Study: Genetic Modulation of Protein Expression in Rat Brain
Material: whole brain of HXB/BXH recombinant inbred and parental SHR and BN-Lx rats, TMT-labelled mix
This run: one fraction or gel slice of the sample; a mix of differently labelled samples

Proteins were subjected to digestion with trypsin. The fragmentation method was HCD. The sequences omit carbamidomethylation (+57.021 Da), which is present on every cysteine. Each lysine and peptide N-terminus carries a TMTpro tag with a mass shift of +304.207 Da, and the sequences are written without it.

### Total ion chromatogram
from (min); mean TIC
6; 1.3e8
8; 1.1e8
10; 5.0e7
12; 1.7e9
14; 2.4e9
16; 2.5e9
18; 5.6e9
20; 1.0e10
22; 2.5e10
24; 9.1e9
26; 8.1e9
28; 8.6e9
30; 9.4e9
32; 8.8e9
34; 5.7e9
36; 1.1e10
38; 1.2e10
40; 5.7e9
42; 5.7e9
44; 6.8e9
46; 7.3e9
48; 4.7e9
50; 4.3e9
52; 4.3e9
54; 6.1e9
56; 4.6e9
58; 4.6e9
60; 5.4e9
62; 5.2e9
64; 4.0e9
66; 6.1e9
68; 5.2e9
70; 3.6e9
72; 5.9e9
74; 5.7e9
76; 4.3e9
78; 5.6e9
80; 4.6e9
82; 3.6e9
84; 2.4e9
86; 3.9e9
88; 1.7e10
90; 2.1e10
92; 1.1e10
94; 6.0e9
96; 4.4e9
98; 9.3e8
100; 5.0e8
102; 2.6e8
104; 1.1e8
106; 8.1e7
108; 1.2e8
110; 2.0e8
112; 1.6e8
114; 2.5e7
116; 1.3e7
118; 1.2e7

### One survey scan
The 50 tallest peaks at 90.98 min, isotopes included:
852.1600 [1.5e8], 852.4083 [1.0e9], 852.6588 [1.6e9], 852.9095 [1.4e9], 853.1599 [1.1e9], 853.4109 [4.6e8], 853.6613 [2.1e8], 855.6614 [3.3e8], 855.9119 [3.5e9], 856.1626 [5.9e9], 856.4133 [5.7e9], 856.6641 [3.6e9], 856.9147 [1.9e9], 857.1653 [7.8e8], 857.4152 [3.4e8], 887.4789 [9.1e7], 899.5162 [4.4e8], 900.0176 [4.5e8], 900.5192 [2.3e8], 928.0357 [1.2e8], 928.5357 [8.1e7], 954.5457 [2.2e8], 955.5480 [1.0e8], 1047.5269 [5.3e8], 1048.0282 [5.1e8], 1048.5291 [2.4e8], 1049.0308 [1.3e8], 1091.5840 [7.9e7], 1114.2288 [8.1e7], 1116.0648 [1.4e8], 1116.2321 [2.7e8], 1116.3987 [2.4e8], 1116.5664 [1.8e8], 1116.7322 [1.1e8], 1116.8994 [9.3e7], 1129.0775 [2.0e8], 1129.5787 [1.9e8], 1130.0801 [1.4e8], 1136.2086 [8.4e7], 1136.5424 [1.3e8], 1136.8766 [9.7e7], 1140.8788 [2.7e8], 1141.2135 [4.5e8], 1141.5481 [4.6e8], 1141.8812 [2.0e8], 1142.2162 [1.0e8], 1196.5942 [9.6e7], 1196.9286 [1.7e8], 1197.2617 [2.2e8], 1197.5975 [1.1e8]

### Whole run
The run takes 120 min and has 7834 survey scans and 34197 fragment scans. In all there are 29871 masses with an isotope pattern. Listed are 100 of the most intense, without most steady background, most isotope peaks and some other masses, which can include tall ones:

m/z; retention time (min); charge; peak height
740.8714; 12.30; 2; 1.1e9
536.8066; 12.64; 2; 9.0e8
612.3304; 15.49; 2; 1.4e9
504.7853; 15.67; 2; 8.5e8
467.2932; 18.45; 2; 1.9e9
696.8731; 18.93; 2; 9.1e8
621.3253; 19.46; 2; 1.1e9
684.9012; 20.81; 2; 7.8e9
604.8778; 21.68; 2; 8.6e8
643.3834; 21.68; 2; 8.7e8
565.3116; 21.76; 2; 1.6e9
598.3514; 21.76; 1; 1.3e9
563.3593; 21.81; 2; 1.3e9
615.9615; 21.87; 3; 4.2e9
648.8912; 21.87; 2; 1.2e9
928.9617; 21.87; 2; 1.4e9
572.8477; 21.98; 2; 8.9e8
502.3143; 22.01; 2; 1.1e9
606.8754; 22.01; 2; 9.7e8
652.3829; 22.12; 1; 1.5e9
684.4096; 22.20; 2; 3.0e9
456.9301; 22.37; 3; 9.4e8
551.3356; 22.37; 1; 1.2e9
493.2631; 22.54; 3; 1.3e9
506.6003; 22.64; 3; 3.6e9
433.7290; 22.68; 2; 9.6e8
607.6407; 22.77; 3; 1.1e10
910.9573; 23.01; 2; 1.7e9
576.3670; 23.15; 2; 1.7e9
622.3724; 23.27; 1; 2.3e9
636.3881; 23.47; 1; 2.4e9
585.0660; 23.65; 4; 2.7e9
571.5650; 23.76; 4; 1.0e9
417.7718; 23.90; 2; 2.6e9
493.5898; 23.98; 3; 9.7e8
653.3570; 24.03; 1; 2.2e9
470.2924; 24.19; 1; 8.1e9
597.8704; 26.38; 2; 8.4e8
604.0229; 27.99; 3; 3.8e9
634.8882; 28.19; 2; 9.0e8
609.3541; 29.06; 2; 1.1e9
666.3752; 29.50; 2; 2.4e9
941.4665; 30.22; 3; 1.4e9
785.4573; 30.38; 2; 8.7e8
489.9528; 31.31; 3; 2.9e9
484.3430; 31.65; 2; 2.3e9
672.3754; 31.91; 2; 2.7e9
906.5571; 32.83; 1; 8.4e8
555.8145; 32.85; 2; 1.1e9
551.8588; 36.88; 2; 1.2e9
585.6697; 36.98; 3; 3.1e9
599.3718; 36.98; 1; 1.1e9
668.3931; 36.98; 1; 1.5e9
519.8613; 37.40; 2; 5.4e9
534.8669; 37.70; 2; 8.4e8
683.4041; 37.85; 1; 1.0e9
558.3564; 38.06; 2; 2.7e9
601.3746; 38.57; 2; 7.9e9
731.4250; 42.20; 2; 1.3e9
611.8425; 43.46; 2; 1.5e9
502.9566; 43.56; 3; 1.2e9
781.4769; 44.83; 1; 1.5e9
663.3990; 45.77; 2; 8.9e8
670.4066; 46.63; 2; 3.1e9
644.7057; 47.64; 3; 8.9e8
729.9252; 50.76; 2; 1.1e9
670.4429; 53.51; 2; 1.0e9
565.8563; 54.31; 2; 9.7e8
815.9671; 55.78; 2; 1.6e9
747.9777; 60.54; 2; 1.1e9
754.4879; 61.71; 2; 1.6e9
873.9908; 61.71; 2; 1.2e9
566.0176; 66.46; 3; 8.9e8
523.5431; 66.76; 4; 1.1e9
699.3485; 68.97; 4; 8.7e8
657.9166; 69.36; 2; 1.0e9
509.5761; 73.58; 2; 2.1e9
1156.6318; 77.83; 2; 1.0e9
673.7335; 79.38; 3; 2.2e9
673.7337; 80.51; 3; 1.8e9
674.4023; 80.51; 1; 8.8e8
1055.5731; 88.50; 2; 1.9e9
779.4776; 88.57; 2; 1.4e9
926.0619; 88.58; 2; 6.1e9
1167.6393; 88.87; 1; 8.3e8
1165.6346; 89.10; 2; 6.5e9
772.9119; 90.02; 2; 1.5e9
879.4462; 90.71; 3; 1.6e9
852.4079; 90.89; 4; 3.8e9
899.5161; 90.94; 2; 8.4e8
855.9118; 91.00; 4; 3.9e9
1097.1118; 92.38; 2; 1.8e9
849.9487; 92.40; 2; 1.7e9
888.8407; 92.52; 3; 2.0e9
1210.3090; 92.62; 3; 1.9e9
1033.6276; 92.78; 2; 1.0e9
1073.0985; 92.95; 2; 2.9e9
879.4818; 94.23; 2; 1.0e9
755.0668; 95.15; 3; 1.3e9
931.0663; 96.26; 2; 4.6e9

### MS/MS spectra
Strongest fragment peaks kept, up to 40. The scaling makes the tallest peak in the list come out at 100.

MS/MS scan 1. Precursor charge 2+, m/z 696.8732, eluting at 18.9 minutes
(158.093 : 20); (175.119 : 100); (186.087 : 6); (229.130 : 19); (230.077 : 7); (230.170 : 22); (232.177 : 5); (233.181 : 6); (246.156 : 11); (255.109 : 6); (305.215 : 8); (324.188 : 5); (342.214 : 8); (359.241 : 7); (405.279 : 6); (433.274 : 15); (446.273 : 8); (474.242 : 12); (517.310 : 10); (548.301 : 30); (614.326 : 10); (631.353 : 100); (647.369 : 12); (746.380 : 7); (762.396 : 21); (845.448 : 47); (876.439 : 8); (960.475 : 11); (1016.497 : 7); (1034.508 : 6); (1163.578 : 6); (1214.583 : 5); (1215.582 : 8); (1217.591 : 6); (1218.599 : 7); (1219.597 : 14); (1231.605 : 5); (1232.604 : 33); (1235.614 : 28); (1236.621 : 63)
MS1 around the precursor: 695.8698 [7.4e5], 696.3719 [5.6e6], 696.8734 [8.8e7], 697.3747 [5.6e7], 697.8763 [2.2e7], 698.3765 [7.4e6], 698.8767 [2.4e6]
Peptide: QDVDNASLAR (high, 99%)
Annotated peaks: 175.119 y1 | 246.156 y2 | 359.241 y3 | 446.273 y4 | 517.310 y5 | 631.353 y6 | 746.380 y7 | 845.448 y8 | 960.475 y9 | 433.274 b1 | 548.301 b2 | 647.369 b3 | 762.396 b4 | 876.439 b5 | 1034.508 b7 | 158.093 y1-NH3 | 229.130 y2-NH3 | 342.214 y3-NH3 | 614.326 y6-NH3 | 1016.497 b7-H2O | 405.279 a1 | 186.087 internal NA | 230.077 internal DN | 305.215 cleaved tag

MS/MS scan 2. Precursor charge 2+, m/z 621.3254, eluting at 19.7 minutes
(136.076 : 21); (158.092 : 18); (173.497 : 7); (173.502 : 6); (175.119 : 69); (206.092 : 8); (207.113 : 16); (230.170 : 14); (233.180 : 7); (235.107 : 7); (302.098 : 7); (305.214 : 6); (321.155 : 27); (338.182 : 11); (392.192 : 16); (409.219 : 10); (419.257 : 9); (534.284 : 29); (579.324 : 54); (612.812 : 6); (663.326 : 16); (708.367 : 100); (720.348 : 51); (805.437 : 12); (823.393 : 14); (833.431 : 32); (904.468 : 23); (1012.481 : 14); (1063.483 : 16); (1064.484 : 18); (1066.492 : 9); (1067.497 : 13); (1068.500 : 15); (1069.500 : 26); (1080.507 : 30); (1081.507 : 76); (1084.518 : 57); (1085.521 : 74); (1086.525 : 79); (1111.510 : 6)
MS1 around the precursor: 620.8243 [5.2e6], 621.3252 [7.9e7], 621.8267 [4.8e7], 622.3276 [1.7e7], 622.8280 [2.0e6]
Peptide: NDEGIAYR (high, 99%)
Annotated peaks: 175.119 y1 | 338.182 y2 | 409.219 y3 | 579.324 y5 | 708.367 y6 | 823.393 y7 | 419.257 b1 | 534.284 b2 | 663.326 b3 | 720.348 b4 | 833.431 b5 | 904.468 b6 | 158.092 y1-NH3 | 321.155 y2-NH3 | 392.192 y3-NH3 | 805.437 a5 | 612.812 precursor-NH3 2+ | 207.113 internal AY-CO | 235.107 internal AY | 302.098 internal DEG | 136.076 immonium Y | 305.214 cleaved tag

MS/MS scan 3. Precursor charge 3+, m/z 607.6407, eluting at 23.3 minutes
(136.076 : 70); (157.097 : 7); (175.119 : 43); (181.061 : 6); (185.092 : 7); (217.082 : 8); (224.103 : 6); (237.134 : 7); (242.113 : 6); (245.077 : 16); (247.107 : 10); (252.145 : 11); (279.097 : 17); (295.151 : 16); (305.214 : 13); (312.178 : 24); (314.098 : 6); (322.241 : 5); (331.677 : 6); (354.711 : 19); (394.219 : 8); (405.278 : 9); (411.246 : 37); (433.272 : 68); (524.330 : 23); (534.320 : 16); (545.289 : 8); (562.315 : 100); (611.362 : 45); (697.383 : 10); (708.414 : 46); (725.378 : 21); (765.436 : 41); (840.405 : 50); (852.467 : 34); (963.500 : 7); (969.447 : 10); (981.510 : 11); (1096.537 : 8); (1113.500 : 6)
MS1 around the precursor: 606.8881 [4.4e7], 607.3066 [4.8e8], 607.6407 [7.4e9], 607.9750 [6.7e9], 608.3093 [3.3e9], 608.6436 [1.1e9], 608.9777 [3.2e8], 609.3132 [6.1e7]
Peptide: QEYDESGPSIVHR (high, 99%)
Annotated peaks: 175.119 y1 | 312.178 y2 | 411.246 y3 | 524.330 y4 | 611.362 y5 | 708.414 y6 | 354.711 y6 2+ | 765.436 y7 | 852.467 y8 | 981.510 y9 | 1096.537 y10 | 433.272 b1 | 562.315 b2 | 725.378 b3 | 840.405 b4 | 969.447 b5 | 1113.500 b7 | 295.151 y2-NH3 | 394.219 y3-NH3 | 963.500 y9-H2O | 545.289 b2-NH3 | 405.278 a1 | 534.320 a2 | 697.383 a3 | 157.097 internal PS-CO | 185.092 internal PS | 217.082 internal ES | 224.103 internal SGP-H2O | 237.134 internal VH | 242.113 internal SGP | 245.077 internal DE | 279.097 internal YD | 136.076 immonium Y | 305.214 cleaved tag

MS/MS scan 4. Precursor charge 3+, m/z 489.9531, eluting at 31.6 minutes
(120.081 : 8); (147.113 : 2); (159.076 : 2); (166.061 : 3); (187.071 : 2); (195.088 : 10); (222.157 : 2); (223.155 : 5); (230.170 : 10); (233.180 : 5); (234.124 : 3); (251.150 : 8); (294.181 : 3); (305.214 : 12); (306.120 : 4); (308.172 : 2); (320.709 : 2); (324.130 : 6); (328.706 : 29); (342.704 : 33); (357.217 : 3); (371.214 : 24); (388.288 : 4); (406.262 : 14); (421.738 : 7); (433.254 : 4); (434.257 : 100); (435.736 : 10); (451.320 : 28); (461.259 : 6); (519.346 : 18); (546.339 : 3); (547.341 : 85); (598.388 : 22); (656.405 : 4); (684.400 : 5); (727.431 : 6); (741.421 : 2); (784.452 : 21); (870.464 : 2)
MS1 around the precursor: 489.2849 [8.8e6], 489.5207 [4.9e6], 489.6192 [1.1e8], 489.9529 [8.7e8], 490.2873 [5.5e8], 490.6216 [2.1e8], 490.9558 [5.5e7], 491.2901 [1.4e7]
Peptide: ELHGEFK (high, 99%)
Annotated peaks: 451.320 y1 | 598.388 y2 | 727.431 y3 | 784.452 y4 | 461.259 y5 2+ | 434.257 b1 | 547.341 b2 | 684.400 b3 | 342.704 b3 2+ | 741.421 b4 | 371.214 b4 2+ | 870.464 b5 | 435.736 b5 2+ | 406.262 a1 | 519.346 a2 | 656.405 a3 | 159.076 internal GE-CO | 187.071 internal GE | 195.088 internal HG | 223.155 internal LH-CO | 251.150 internal LH | 306.120 internal HGE-H2O | 308.172 internal LHG | 324.130 internal HGE | 120.081 immonium F | 305.214 cleaved tag

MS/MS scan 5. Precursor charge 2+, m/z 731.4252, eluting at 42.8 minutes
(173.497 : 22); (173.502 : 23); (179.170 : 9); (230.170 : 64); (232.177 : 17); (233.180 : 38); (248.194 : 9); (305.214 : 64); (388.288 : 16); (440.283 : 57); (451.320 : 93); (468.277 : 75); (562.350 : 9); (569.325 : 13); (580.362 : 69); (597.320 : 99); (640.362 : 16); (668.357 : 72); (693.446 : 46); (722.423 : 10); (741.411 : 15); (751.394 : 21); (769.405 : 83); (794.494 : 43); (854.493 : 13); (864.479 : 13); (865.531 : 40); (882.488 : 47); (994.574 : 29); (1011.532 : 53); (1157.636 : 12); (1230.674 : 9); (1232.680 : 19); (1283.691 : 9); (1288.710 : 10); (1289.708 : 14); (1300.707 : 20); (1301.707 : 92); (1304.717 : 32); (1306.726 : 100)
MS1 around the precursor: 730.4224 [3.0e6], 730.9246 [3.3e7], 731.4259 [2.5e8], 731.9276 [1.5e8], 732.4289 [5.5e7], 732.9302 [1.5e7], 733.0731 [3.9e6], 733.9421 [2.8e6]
Peptide: YEATLEK (high, 99%)
Annotated peaks: 451.320 y1 | 580.362 y2 | 693.446 y3 | 794.494 y4 | 865.531 y5 | 994.574 y6 | 468.277 b1 | 597.320 b2 | 668.357 b3 | 769.405 b4 | 882.488 b5 | 1011.532 b6 | 562.350 y2-H2O | 751.394 b4-H2O | 864.479 b5-H2O | 440.283 a1 | 569.325 a2 | 640.362 a3 | 741.411 a4 | 854.493 a5 | 722.423 precursor-H2O 2+ | 305.214 cleaved tag

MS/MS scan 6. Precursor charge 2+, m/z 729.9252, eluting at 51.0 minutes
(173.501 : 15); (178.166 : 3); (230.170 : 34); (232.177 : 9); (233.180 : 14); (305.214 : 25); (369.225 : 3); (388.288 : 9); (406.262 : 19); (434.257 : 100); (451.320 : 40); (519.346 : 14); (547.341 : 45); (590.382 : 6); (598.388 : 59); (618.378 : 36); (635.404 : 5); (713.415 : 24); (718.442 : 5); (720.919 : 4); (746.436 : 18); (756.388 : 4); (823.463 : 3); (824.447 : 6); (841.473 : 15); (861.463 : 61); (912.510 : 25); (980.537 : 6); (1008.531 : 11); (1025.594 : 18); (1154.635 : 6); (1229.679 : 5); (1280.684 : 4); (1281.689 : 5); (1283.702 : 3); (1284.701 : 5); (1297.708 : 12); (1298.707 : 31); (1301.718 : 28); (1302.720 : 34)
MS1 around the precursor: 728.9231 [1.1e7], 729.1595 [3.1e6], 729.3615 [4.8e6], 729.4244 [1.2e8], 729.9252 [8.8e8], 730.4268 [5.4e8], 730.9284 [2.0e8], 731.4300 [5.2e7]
Peptide: EIAQDFK (high, 99%)
Annotated peaks: 451.320 y1 | 598.388 y2 | 713.415 y3 | 841.473 y4 | 912.510 y5 | 1025.594 y6 | 434.257 b1 | 547.341 b2 | 618.378 b3 | 746.436 b4 | 861.463 b5 | 1008.531 b6 | 823.463 y4-H2O | 824.447 y4-NH3 | 406.262 a1 | 519.346 a2 | 590.382 a3 | 718.442 a4 | 980.537 a6 | 720.919 precursor-H2O 2+ | 305.214 cleaved tag

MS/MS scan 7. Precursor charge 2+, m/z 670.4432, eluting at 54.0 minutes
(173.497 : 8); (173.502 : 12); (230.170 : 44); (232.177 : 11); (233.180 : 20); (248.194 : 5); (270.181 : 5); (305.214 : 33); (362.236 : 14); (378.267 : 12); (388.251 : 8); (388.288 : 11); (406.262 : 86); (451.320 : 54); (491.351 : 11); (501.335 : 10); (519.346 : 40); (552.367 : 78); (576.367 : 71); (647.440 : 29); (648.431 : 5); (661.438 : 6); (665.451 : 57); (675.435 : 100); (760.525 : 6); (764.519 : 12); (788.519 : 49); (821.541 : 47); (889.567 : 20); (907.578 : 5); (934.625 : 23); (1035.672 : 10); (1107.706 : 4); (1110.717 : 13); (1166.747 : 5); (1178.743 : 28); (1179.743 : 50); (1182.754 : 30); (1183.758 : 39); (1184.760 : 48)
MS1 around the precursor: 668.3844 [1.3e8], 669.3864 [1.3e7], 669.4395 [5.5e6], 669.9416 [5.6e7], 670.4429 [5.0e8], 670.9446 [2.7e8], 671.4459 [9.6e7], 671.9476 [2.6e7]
Peptide: TIGVITK (fairly high, 90%); or TLGVITK (very low, 10%)
Annotated peaks, assuming the first: 451.320 y1 | 552.367 y2 | 665.451 y3 | 764.519 y4 | 821.541 y5 | 934.625 y6 | 406.262 b1 | 519.346 b2 | 576.367 b3 | 675.435 b4 | 788.519 b5 | 889.567 b6 | 647.440 y3-H2O | 648.431 y3-NH3 | 501.335 b2-H2O | 378.267 a1 | 491.351 a2 | 760.525 a5 | 661.438 precursor-H2O 2+ | 270.181 internal IGV | 305.214 cleaved tag

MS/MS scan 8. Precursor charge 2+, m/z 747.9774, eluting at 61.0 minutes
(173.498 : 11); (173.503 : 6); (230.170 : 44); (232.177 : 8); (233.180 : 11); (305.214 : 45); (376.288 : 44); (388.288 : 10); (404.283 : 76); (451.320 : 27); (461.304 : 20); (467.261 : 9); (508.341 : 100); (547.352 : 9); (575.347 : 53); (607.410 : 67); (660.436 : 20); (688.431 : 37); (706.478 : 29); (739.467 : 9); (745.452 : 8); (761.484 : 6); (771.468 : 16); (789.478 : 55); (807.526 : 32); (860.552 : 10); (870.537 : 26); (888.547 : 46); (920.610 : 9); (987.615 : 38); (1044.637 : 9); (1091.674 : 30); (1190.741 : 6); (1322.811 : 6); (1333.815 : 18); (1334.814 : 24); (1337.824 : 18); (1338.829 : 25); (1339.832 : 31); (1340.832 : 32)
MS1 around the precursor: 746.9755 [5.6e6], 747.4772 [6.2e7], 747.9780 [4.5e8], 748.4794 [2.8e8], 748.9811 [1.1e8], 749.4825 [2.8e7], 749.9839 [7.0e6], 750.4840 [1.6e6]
Peptide: VGNLTVVGK (high, 99%)
Annotated peaks: 451.320 y1 | 508.341 y2 | 607.410 y3 | 706.478 y4 | 807.526 y5 | 920.610 y6 | 1091.674 y8 | 404.283 b1 | 461.304 b2 | 575.347 b3 | 688.431 b4 | 789.478 b5 | 888.547 b6 | 987.615 b7 | 1044.637 b8 | 771.468 b5-H2O | 870.537 b6-H2O | 376.288 a1 | 547.352 a3 | 660.436 a4 | 761.484 a5 | 860.552 a6 | 739.467 precursor-NH3 2+ | 305.214 cleaved tag

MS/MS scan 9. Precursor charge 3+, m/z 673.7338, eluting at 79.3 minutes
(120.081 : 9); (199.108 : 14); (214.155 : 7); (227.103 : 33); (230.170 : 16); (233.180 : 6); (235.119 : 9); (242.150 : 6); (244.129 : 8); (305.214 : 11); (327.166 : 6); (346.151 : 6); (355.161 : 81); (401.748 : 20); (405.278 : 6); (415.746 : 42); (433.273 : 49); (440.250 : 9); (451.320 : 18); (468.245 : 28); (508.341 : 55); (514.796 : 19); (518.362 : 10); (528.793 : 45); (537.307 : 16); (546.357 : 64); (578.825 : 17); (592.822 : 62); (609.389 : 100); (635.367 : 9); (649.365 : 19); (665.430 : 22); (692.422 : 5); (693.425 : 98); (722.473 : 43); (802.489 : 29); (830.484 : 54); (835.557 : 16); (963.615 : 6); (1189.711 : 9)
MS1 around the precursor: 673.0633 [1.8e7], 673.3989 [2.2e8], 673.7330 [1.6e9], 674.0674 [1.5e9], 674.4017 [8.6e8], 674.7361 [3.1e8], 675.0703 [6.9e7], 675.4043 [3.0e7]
Peptide: QLFHPEQLITGK (high, 99%)
Annotated peaks: 451.320 y1 | 508.341 y2 | 609.389 y3 | 722.473 y4 | 835.557 y5 | 963.615 y6 | 1189.711 y8 | 433.273 b1 | 546.357 b2 | 693.425 b3 | 830.484 b4 | 415.746 b4 2+ | 528.793 b6 2+ | 592.822 b7 2+ | 649.365 b8 2+ | 405.278 a1 | 518.362 a2 | 665.430 a3 | 802.489 a4 | 199.108 internal PE-CO | 214.155 internal QL-CO | 227.103 internal PE | 235.119 internal HP | 242.150 internal QL | 355.161 internal PEQ | 468.245 internal PEQL | 120.081 immonium F | 305.214 cleaved tag

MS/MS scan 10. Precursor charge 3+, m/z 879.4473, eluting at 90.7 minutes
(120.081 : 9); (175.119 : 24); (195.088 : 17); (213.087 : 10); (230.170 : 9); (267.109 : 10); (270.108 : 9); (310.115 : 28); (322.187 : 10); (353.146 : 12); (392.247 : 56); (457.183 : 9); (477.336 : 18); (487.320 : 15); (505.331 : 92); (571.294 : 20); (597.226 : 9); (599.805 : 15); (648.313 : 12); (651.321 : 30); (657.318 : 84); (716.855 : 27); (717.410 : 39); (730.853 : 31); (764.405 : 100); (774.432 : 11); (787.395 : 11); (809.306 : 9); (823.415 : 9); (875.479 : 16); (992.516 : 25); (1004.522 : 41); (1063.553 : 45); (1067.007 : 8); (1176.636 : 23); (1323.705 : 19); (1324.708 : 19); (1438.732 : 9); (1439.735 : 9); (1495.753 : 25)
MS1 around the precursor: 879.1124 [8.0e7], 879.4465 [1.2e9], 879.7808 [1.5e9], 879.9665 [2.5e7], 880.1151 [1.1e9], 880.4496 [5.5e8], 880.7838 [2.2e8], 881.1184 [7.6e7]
Peptide: SIPDGTEHGDFLALDLGGTNFR (high, 99%)
Annotated peaks: 175.119 y1 | 322.187 y2 | 651.321 y6 | 764.405 y7 | 992.516 y9 | 1063.553 y10 | 1176.636 y11 | 1323.705 y12 | 1438.732 y13 | 1495.753 y14 | 392.247 b1 | 505.331 b2 | 717.410 b4 | 774.432 b5 | 875.479 b6 | 1004.522 b7 | 571.294 b8 2+ | 599.805 b9 2+ | 657.318 b10 2+ | 730.853 b11 2+ | 787.395 b12 2+ | 487.320 b2-H2O | 648.313 b10-H2O 2+ | 477.336 a2 | 195.088 internal HG | 213.087 internal PD | 267.109 internal EH | 270.108 internal PDG | 310.115 internal HGD | 457.183 internal HGDF | 120.081 immonium F | 1324.708 y12 iso1 | 1439.735 y13 iso1

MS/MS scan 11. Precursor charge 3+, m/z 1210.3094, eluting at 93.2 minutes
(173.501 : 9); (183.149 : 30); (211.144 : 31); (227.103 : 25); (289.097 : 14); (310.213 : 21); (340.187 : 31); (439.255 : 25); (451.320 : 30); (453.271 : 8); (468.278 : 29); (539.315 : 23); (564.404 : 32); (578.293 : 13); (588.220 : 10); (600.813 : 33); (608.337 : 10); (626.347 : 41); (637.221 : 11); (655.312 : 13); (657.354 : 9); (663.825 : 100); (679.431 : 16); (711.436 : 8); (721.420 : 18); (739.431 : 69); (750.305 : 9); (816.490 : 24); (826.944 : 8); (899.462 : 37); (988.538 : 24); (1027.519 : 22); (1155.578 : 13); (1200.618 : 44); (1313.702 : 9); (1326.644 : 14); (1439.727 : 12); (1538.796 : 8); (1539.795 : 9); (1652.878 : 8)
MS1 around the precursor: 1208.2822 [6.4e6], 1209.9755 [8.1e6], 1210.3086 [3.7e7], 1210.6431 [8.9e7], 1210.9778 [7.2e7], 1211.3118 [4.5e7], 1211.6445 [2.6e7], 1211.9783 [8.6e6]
Peptide: YASICQQNGIVPIVEPEILPDGDHDLK (high, 99%)
Annotated peaks: 451.320 y1 | 564.404 y2 | 679.431 y3 | 816.490 y4 | 988.538 y6 | 1200.618 y8 | 600.813 y8 2+ | 1313.702 y9 | 657.354 y9 2+ | 1652.878 y12 | 826.944 y12 2+ | 468.278 b1 | 539.315 b2 | 626.347 b3 | 739.431 b4 | 899.462 b5 | 1027.519 b6 | 1155.578 b7 | 1326.644 b9 | 1439.727 b10 | 1538.796 b11 | 608.337 b3-H2O | 721.420 b4-H2O | 711.436 a4 | 183.149 internal PI-CO | 211.144 internal PI | 227.103 internal EP | 289.097 internal CQ | 310.213 internal IVP | 340.187 internal PEI | 439.255 internal PIVE | 453.271 internal PEIL | 637.221 internal PDGDHD | 1539.795 b11 iso1

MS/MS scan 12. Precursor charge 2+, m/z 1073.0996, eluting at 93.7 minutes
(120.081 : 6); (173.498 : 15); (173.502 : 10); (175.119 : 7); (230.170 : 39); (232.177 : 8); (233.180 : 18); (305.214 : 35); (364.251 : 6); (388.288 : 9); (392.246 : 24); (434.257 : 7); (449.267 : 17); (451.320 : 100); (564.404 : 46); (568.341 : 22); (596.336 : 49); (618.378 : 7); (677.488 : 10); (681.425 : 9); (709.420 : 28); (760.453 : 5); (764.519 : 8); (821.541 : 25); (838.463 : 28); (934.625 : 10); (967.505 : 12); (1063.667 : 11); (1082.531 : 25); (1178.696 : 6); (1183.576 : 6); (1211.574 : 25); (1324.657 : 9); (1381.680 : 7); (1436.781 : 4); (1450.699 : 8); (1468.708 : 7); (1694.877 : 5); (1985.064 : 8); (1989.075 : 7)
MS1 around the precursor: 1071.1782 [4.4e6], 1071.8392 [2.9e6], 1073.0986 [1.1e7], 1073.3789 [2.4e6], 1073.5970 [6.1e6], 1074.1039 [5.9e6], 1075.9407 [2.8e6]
Peptide: SGFIEEDELGSILK (high, 99%)
Annotated peaks: 451.320 y1 | 564.404 y2 | 677.488 y3 | 764.519 y4 | 821.541 y5 | 934.625 y6 | 1063.667 y7 | 1178.696 y8 | 1436.781 y10 | 392.246 b1 | 449.267 b2 | 596.336 b3 | 709.420 b4 | 838.463 b5 | 967.505 b6 | 1082.531 b7 | 1211.574 b8 | 1324.657 b9 | 1381.680 b10 | 1468.708 b11 | 1694.877 b13 | 1450.699 b11-H2O | 364.251 a1 | 568.341 a3 | 681.425 a4 | 1183.576 a8 | 120.081 immonium F | 305.214 cleaved tag

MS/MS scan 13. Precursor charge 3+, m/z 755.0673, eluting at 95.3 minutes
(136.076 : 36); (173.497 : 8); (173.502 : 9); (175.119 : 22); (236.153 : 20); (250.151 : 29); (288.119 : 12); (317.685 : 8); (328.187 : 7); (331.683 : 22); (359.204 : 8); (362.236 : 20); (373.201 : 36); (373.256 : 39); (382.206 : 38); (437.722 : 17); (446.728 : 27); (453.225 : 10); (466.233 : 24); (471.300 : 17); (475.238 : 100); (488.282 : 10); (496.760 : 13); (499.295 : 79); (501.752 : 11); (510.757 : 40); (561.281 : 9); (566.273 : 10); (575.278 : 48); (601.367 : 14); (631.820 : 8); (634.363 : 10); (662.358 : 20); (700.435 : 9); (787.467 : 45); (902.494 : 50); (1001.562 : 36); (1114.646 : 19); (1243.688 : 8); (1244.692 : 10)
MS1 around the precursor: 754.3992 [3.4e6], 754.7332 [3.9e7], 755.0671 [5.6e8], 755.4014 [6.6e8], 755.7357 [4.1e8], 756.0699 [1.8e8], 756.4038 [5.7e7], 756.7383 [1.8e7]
Peptide: GHYTEGAELVDSVLDVVR (high, 99%)
Annotated peaks: 175.119 y1 | 373.256 y3 | 488.282 y4 | 601.367 y5 | 700.435 y6 | 787.467 y7 | 902.494 y8 | 1001.562 y9 | 1114.646 y10 | 1243.688 y11 | 362.236 b1 | 499.295 b2 | 250.151 b2 2+ | 662.358 b3 | 331.683 b3 2+ | 382.206 b4 2+ | 446.728 b5 2+ | 475.238 b6 2+ | 510.757 b7 2+ | 575.278 b8 2+ | 631.820 b9 2+ | 373.201 b4-H2O 2+ | 437.722 b5-H2O 2+ | 466.233 b6-H2O 2+ | 501.752 b7-H2O 2+ | 566.273 b8-H2O 2+ | 471.300 a2 | 634.363 a3 | 288.119 internal TEG | 328.187 internal LVD | 136.076 immonium Y | 1244.692 y11 iso1

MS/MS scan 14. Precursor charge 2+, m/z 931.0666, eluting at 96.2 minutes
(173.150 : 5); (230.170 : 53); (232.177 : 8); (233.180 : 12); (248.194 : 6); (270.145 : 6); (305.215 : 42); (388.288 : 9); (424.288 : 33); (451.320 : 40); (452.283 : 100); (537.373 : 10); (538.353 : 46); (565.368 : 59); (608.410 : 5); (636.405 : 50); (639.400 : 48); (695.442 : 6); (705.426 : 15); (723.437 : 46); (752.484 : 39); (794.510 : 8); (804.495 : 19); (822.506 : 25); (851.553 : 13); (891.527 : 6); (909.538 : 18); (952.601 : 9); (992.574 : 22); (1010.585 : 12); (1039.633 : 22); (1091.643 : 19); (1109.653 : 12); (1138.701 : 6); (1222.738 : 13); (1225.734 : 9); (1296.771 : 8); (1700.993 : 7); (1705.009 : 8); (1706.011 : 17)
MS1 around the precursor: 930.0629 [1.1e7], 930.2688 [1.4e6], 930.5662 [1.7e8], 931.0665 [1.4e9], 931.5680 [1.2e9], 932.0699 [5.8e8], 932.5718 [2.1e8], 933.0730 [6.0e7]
Peptide: FLASVSTVLTSK (high, 99%)
Annotated peaks: 451.320 y1 | 538.353 y2 | 639.400 y3 | 752.484 y4 | 851.553 y5 | 952.601 y6 | 1039.633 y7 | 1138.701 y8 | 1225.734 y9 | 1296.771 y10 | 705.426 y11 2+ | 452.283 b1 | 565.368 b2 | 636.405 b3 | 723.437 b4 | 822.506 b5 | 909.538 b6 | 1010.585 b7 | 1109.653 b8 | 1222.738 b9 | 804.495 b5-H2O | 891.527 b6-H2O | 992.574 b7-H2O | 1091.643 b8-H2O | 424.288 a1 | 537.373 a2 | 608.410 a3 | 695.442 a4 | 794.510 a5 | 305.215 cleaved tag

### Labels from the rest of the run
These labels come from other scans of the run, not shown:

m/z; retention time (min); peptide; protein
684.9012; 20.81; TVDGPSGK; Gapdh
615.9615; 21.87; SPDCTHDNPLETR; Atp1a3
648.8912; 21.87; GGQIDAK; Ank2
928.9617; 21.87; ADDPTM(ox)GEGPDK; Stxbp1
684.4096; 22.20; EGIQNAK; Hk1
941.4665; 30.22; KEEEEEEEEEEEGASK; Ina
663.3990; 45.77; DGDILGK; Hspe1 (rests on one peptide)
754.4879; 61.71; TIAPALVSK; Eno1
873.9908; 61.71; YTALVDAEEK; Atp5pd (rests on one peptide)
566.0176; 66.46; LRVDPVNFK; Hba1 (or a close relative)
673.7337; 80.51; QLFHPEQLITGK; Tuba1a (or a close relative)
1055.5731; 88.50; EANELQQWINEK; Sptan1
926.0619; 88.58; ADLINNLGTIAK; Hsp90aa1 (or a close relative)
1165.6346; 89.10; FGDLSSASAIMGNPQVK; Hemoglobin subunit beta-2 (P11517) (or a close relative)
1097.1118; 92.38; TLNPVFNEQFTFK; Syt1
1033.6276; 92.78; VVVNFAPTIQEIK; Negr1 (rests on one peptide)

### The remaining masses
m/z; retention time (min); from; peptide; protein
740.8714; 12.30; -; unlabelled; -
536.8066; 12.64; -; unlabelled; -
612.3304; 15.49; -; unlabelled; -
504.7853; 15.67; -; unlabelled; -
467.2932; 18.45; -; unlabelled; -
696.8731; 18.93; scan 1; QDVDNASLAR; Vim
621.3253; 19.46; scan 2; NDEGIAYR; Prdx2
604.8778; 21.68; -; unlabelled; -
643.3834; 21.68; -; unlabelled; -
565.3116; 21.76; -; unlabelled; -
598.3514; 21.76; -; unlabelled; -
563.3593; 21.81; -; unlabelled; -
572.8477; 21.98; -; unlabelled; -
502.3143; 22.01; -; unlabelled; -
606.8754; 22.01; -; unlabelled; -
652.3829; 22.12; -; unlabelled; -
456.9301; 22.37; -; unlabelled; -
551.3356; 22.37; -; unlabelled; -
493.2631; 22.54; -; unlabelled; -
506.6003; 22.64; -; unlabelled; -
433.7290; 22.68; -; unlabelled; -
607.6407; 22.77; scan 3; QEYDESGPSIVHR; Actg1 (or a close relative)
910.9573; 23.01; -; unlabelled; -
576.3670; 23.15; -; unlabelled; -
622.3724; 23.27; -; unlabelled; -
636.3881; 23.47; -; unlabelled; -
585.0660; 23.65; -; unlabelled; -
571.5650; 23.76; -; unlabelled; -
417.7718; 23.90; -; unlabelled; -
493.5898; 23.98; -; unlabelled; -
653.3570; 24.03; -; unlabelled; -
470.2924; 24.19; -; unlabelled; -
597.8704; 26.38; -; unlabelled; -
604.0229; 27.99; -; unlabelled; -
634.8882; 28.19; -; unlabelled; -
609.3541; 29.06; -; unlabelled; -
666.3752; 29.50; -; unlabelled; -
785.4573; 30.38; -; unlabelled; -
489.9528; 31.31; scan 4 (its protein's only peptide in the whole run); ELHGEFK; Gpm6b (rests on one peptide)
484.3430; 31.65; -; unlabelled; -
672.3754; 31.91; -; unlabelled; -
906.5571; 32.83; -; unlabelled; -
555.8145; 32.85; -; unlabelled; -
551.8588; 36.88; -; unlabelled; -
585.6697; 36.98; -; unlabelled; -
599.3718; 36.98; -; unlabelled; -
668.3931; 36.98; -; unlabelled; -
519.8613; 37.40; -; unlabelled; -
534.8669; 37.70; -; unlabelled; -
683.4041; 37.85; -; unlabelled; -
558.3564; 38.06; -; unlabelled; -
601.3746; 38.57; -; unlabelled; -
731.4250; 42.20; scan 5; YEATLEK; Alb
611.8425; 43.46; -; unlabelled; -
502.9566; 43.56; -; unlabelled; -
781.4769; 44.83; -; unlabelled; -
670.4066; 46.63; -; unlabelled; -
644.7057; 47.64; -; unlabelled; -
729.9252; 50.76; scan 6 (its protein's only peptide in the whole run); EIAQDFK; Histone H3.1 (Q6LED0) (or a close relative) (rests on one peptide)
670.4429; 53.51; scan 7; TIGVITK; Dnm1 (or a close relative)
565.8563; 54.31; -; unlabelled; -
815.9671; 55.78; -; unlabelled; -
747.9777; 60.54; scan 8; VGNLTVVGK; Got1
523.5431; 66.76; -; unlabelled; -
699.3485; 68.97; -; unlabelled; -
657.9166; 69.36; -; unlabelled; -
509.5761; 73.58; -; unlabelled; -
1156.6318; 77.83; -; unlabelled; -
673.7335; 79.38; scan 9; QLFHPEQLITGK; Tuba1a (or a close relative)
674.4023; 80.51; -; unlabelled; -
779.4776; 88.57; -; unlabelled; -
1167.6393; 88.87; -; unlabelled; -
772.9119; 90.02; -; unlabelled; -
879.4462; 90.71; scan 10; SIPDGTEHGDFLALDLGGTNFR; Hk1
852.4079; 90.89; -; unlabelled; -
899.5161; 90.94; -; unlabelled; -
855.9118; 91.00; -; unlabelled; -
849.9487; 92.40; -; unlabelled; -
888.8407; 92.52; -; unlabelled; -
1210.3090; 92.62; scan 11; YASICQQNGIVPIVEPEILPDGDHDLK; Aldoa (or a close relative)
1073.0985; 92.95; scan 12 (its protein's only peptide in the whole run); SGFIEEDELGSILK; Pvalb (rests on one peptide)
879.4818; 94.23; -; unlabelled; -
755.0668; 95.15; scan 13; GHYTEGAELVDSVLDVVR; Tubb3 (or a close relative)
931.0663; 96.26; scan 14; FLASVSTVLTSK; Hba1 (or a close relative)

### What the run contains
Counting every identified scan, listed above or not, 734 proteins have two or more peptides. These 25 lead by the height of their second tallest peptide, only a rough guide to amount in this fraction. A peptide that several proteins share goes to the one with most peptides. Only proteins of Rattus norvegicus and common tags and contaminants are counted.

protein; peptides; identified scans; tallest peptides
Hexokinase-1 (Hk1, P05708); 6; 20; 3.0e9 1.6e9 4.7e8
Albumin (Alb, P02770); 6; 39; 2.5e9 1.3e9 7.6e7
Hemoglobin subunit alpha-1/2 (Hba1, P01946); 5; 24; 4.6e9 8.9e8 1.0e7
Hemoglobin subunit beta-2 (P11517); 4; 108; 6.5e9 8.1e8 3.1e7
Spectrin alpha chain, non-erythrocytic 1 (Sptan1, P16086); 18; 89; 1.9e9 6.8e8 3.9e8
Vimentin (Vim, P31000); 6; 25; 9.1e8 6.7e8 3.2e8
Internexin neuronal intermediate filament protein, alpha (Ina, G3V8Q2); 3; 14; 1.4e9 5.9e8 3.4e6
Actin, cytoplasmic 2 (Actg1, P63259); 8; 60; 1.1e10 5.5e8 2.0e8
Sodium/potassium-transporting ATPase subunit alpha-3 (Atp1a3, P06687); 9; 100; 4.2e9 5.4e8 3.1e8
Peroxiredoxin-2 (Prdx2, P35704); 2; 16; 1.1e9 5.4e8
Heat shock protein HSP 90-alpha (Hsp90aa1, P82995); 9; 44; 6.1e9 4.2e8 3.3e8
Aconitate hydratase, mitochondrial (Aco2, Q9ER34); 3; 7; 3.9e8 3.5e8 1.3e7
Tubulin beta-3 chain (Tubb3, Q4QRB4); 7; 75; 1.3e9 3.3e8 3.0e8
14-3-3 protein epsilon (Ywhae, P62260); 5; 43; 3.4e9 3.3e8 3.2e8
Neurofilament light polypeptide (Nefl, P19527); 6; 26; 4.0e8 3.3e8 8.8e7
Cytochrome c oxidase subunit 2 (Mt-co2, P00406); 3; 18; 5.8e8 3.3e8 3.6e7
Neuromodulin (Gap43, P07936); 3; 26; 8.2e8 3.2e8 1.1e7
NADH dehydrogenase [ubiquinone] 1 subunit C2 (Ndufc2, A6I691); 2; 16; 5.8e8 2.6e8
Fructose-bisphosphate aldolase A (Aldoa, P05065); 4; 13; 1.9e9 2.6e8 1.8e7
Plectin (Plec, P30427); 18; 37; 2.9e8 2.4e8 1.1e8
Sodium/potassium-transporting ATPase subunit alpha-2 (Atp1a2, P06686); 7; 37; 5.3e8 2.4e8 8.1e7
Pyruvate kinase PKM (Pkm, P11980); 5; 48; 2.9e9 2.3e8 9.4e7
Cytoplasmic dynein 1 heavy chain 1 (Dync1h1, P38650); 13; 36; 5.6e8 2.2e8 1.8e8
Microtubule-associated protein 1B (Map1b, P15205); 12; 35; 2.4e8 2.2e8 1.7e8
Elongation factor 2 (Eef2, P05197); 4; 16; 4.0e8 2.2e8 8.8e7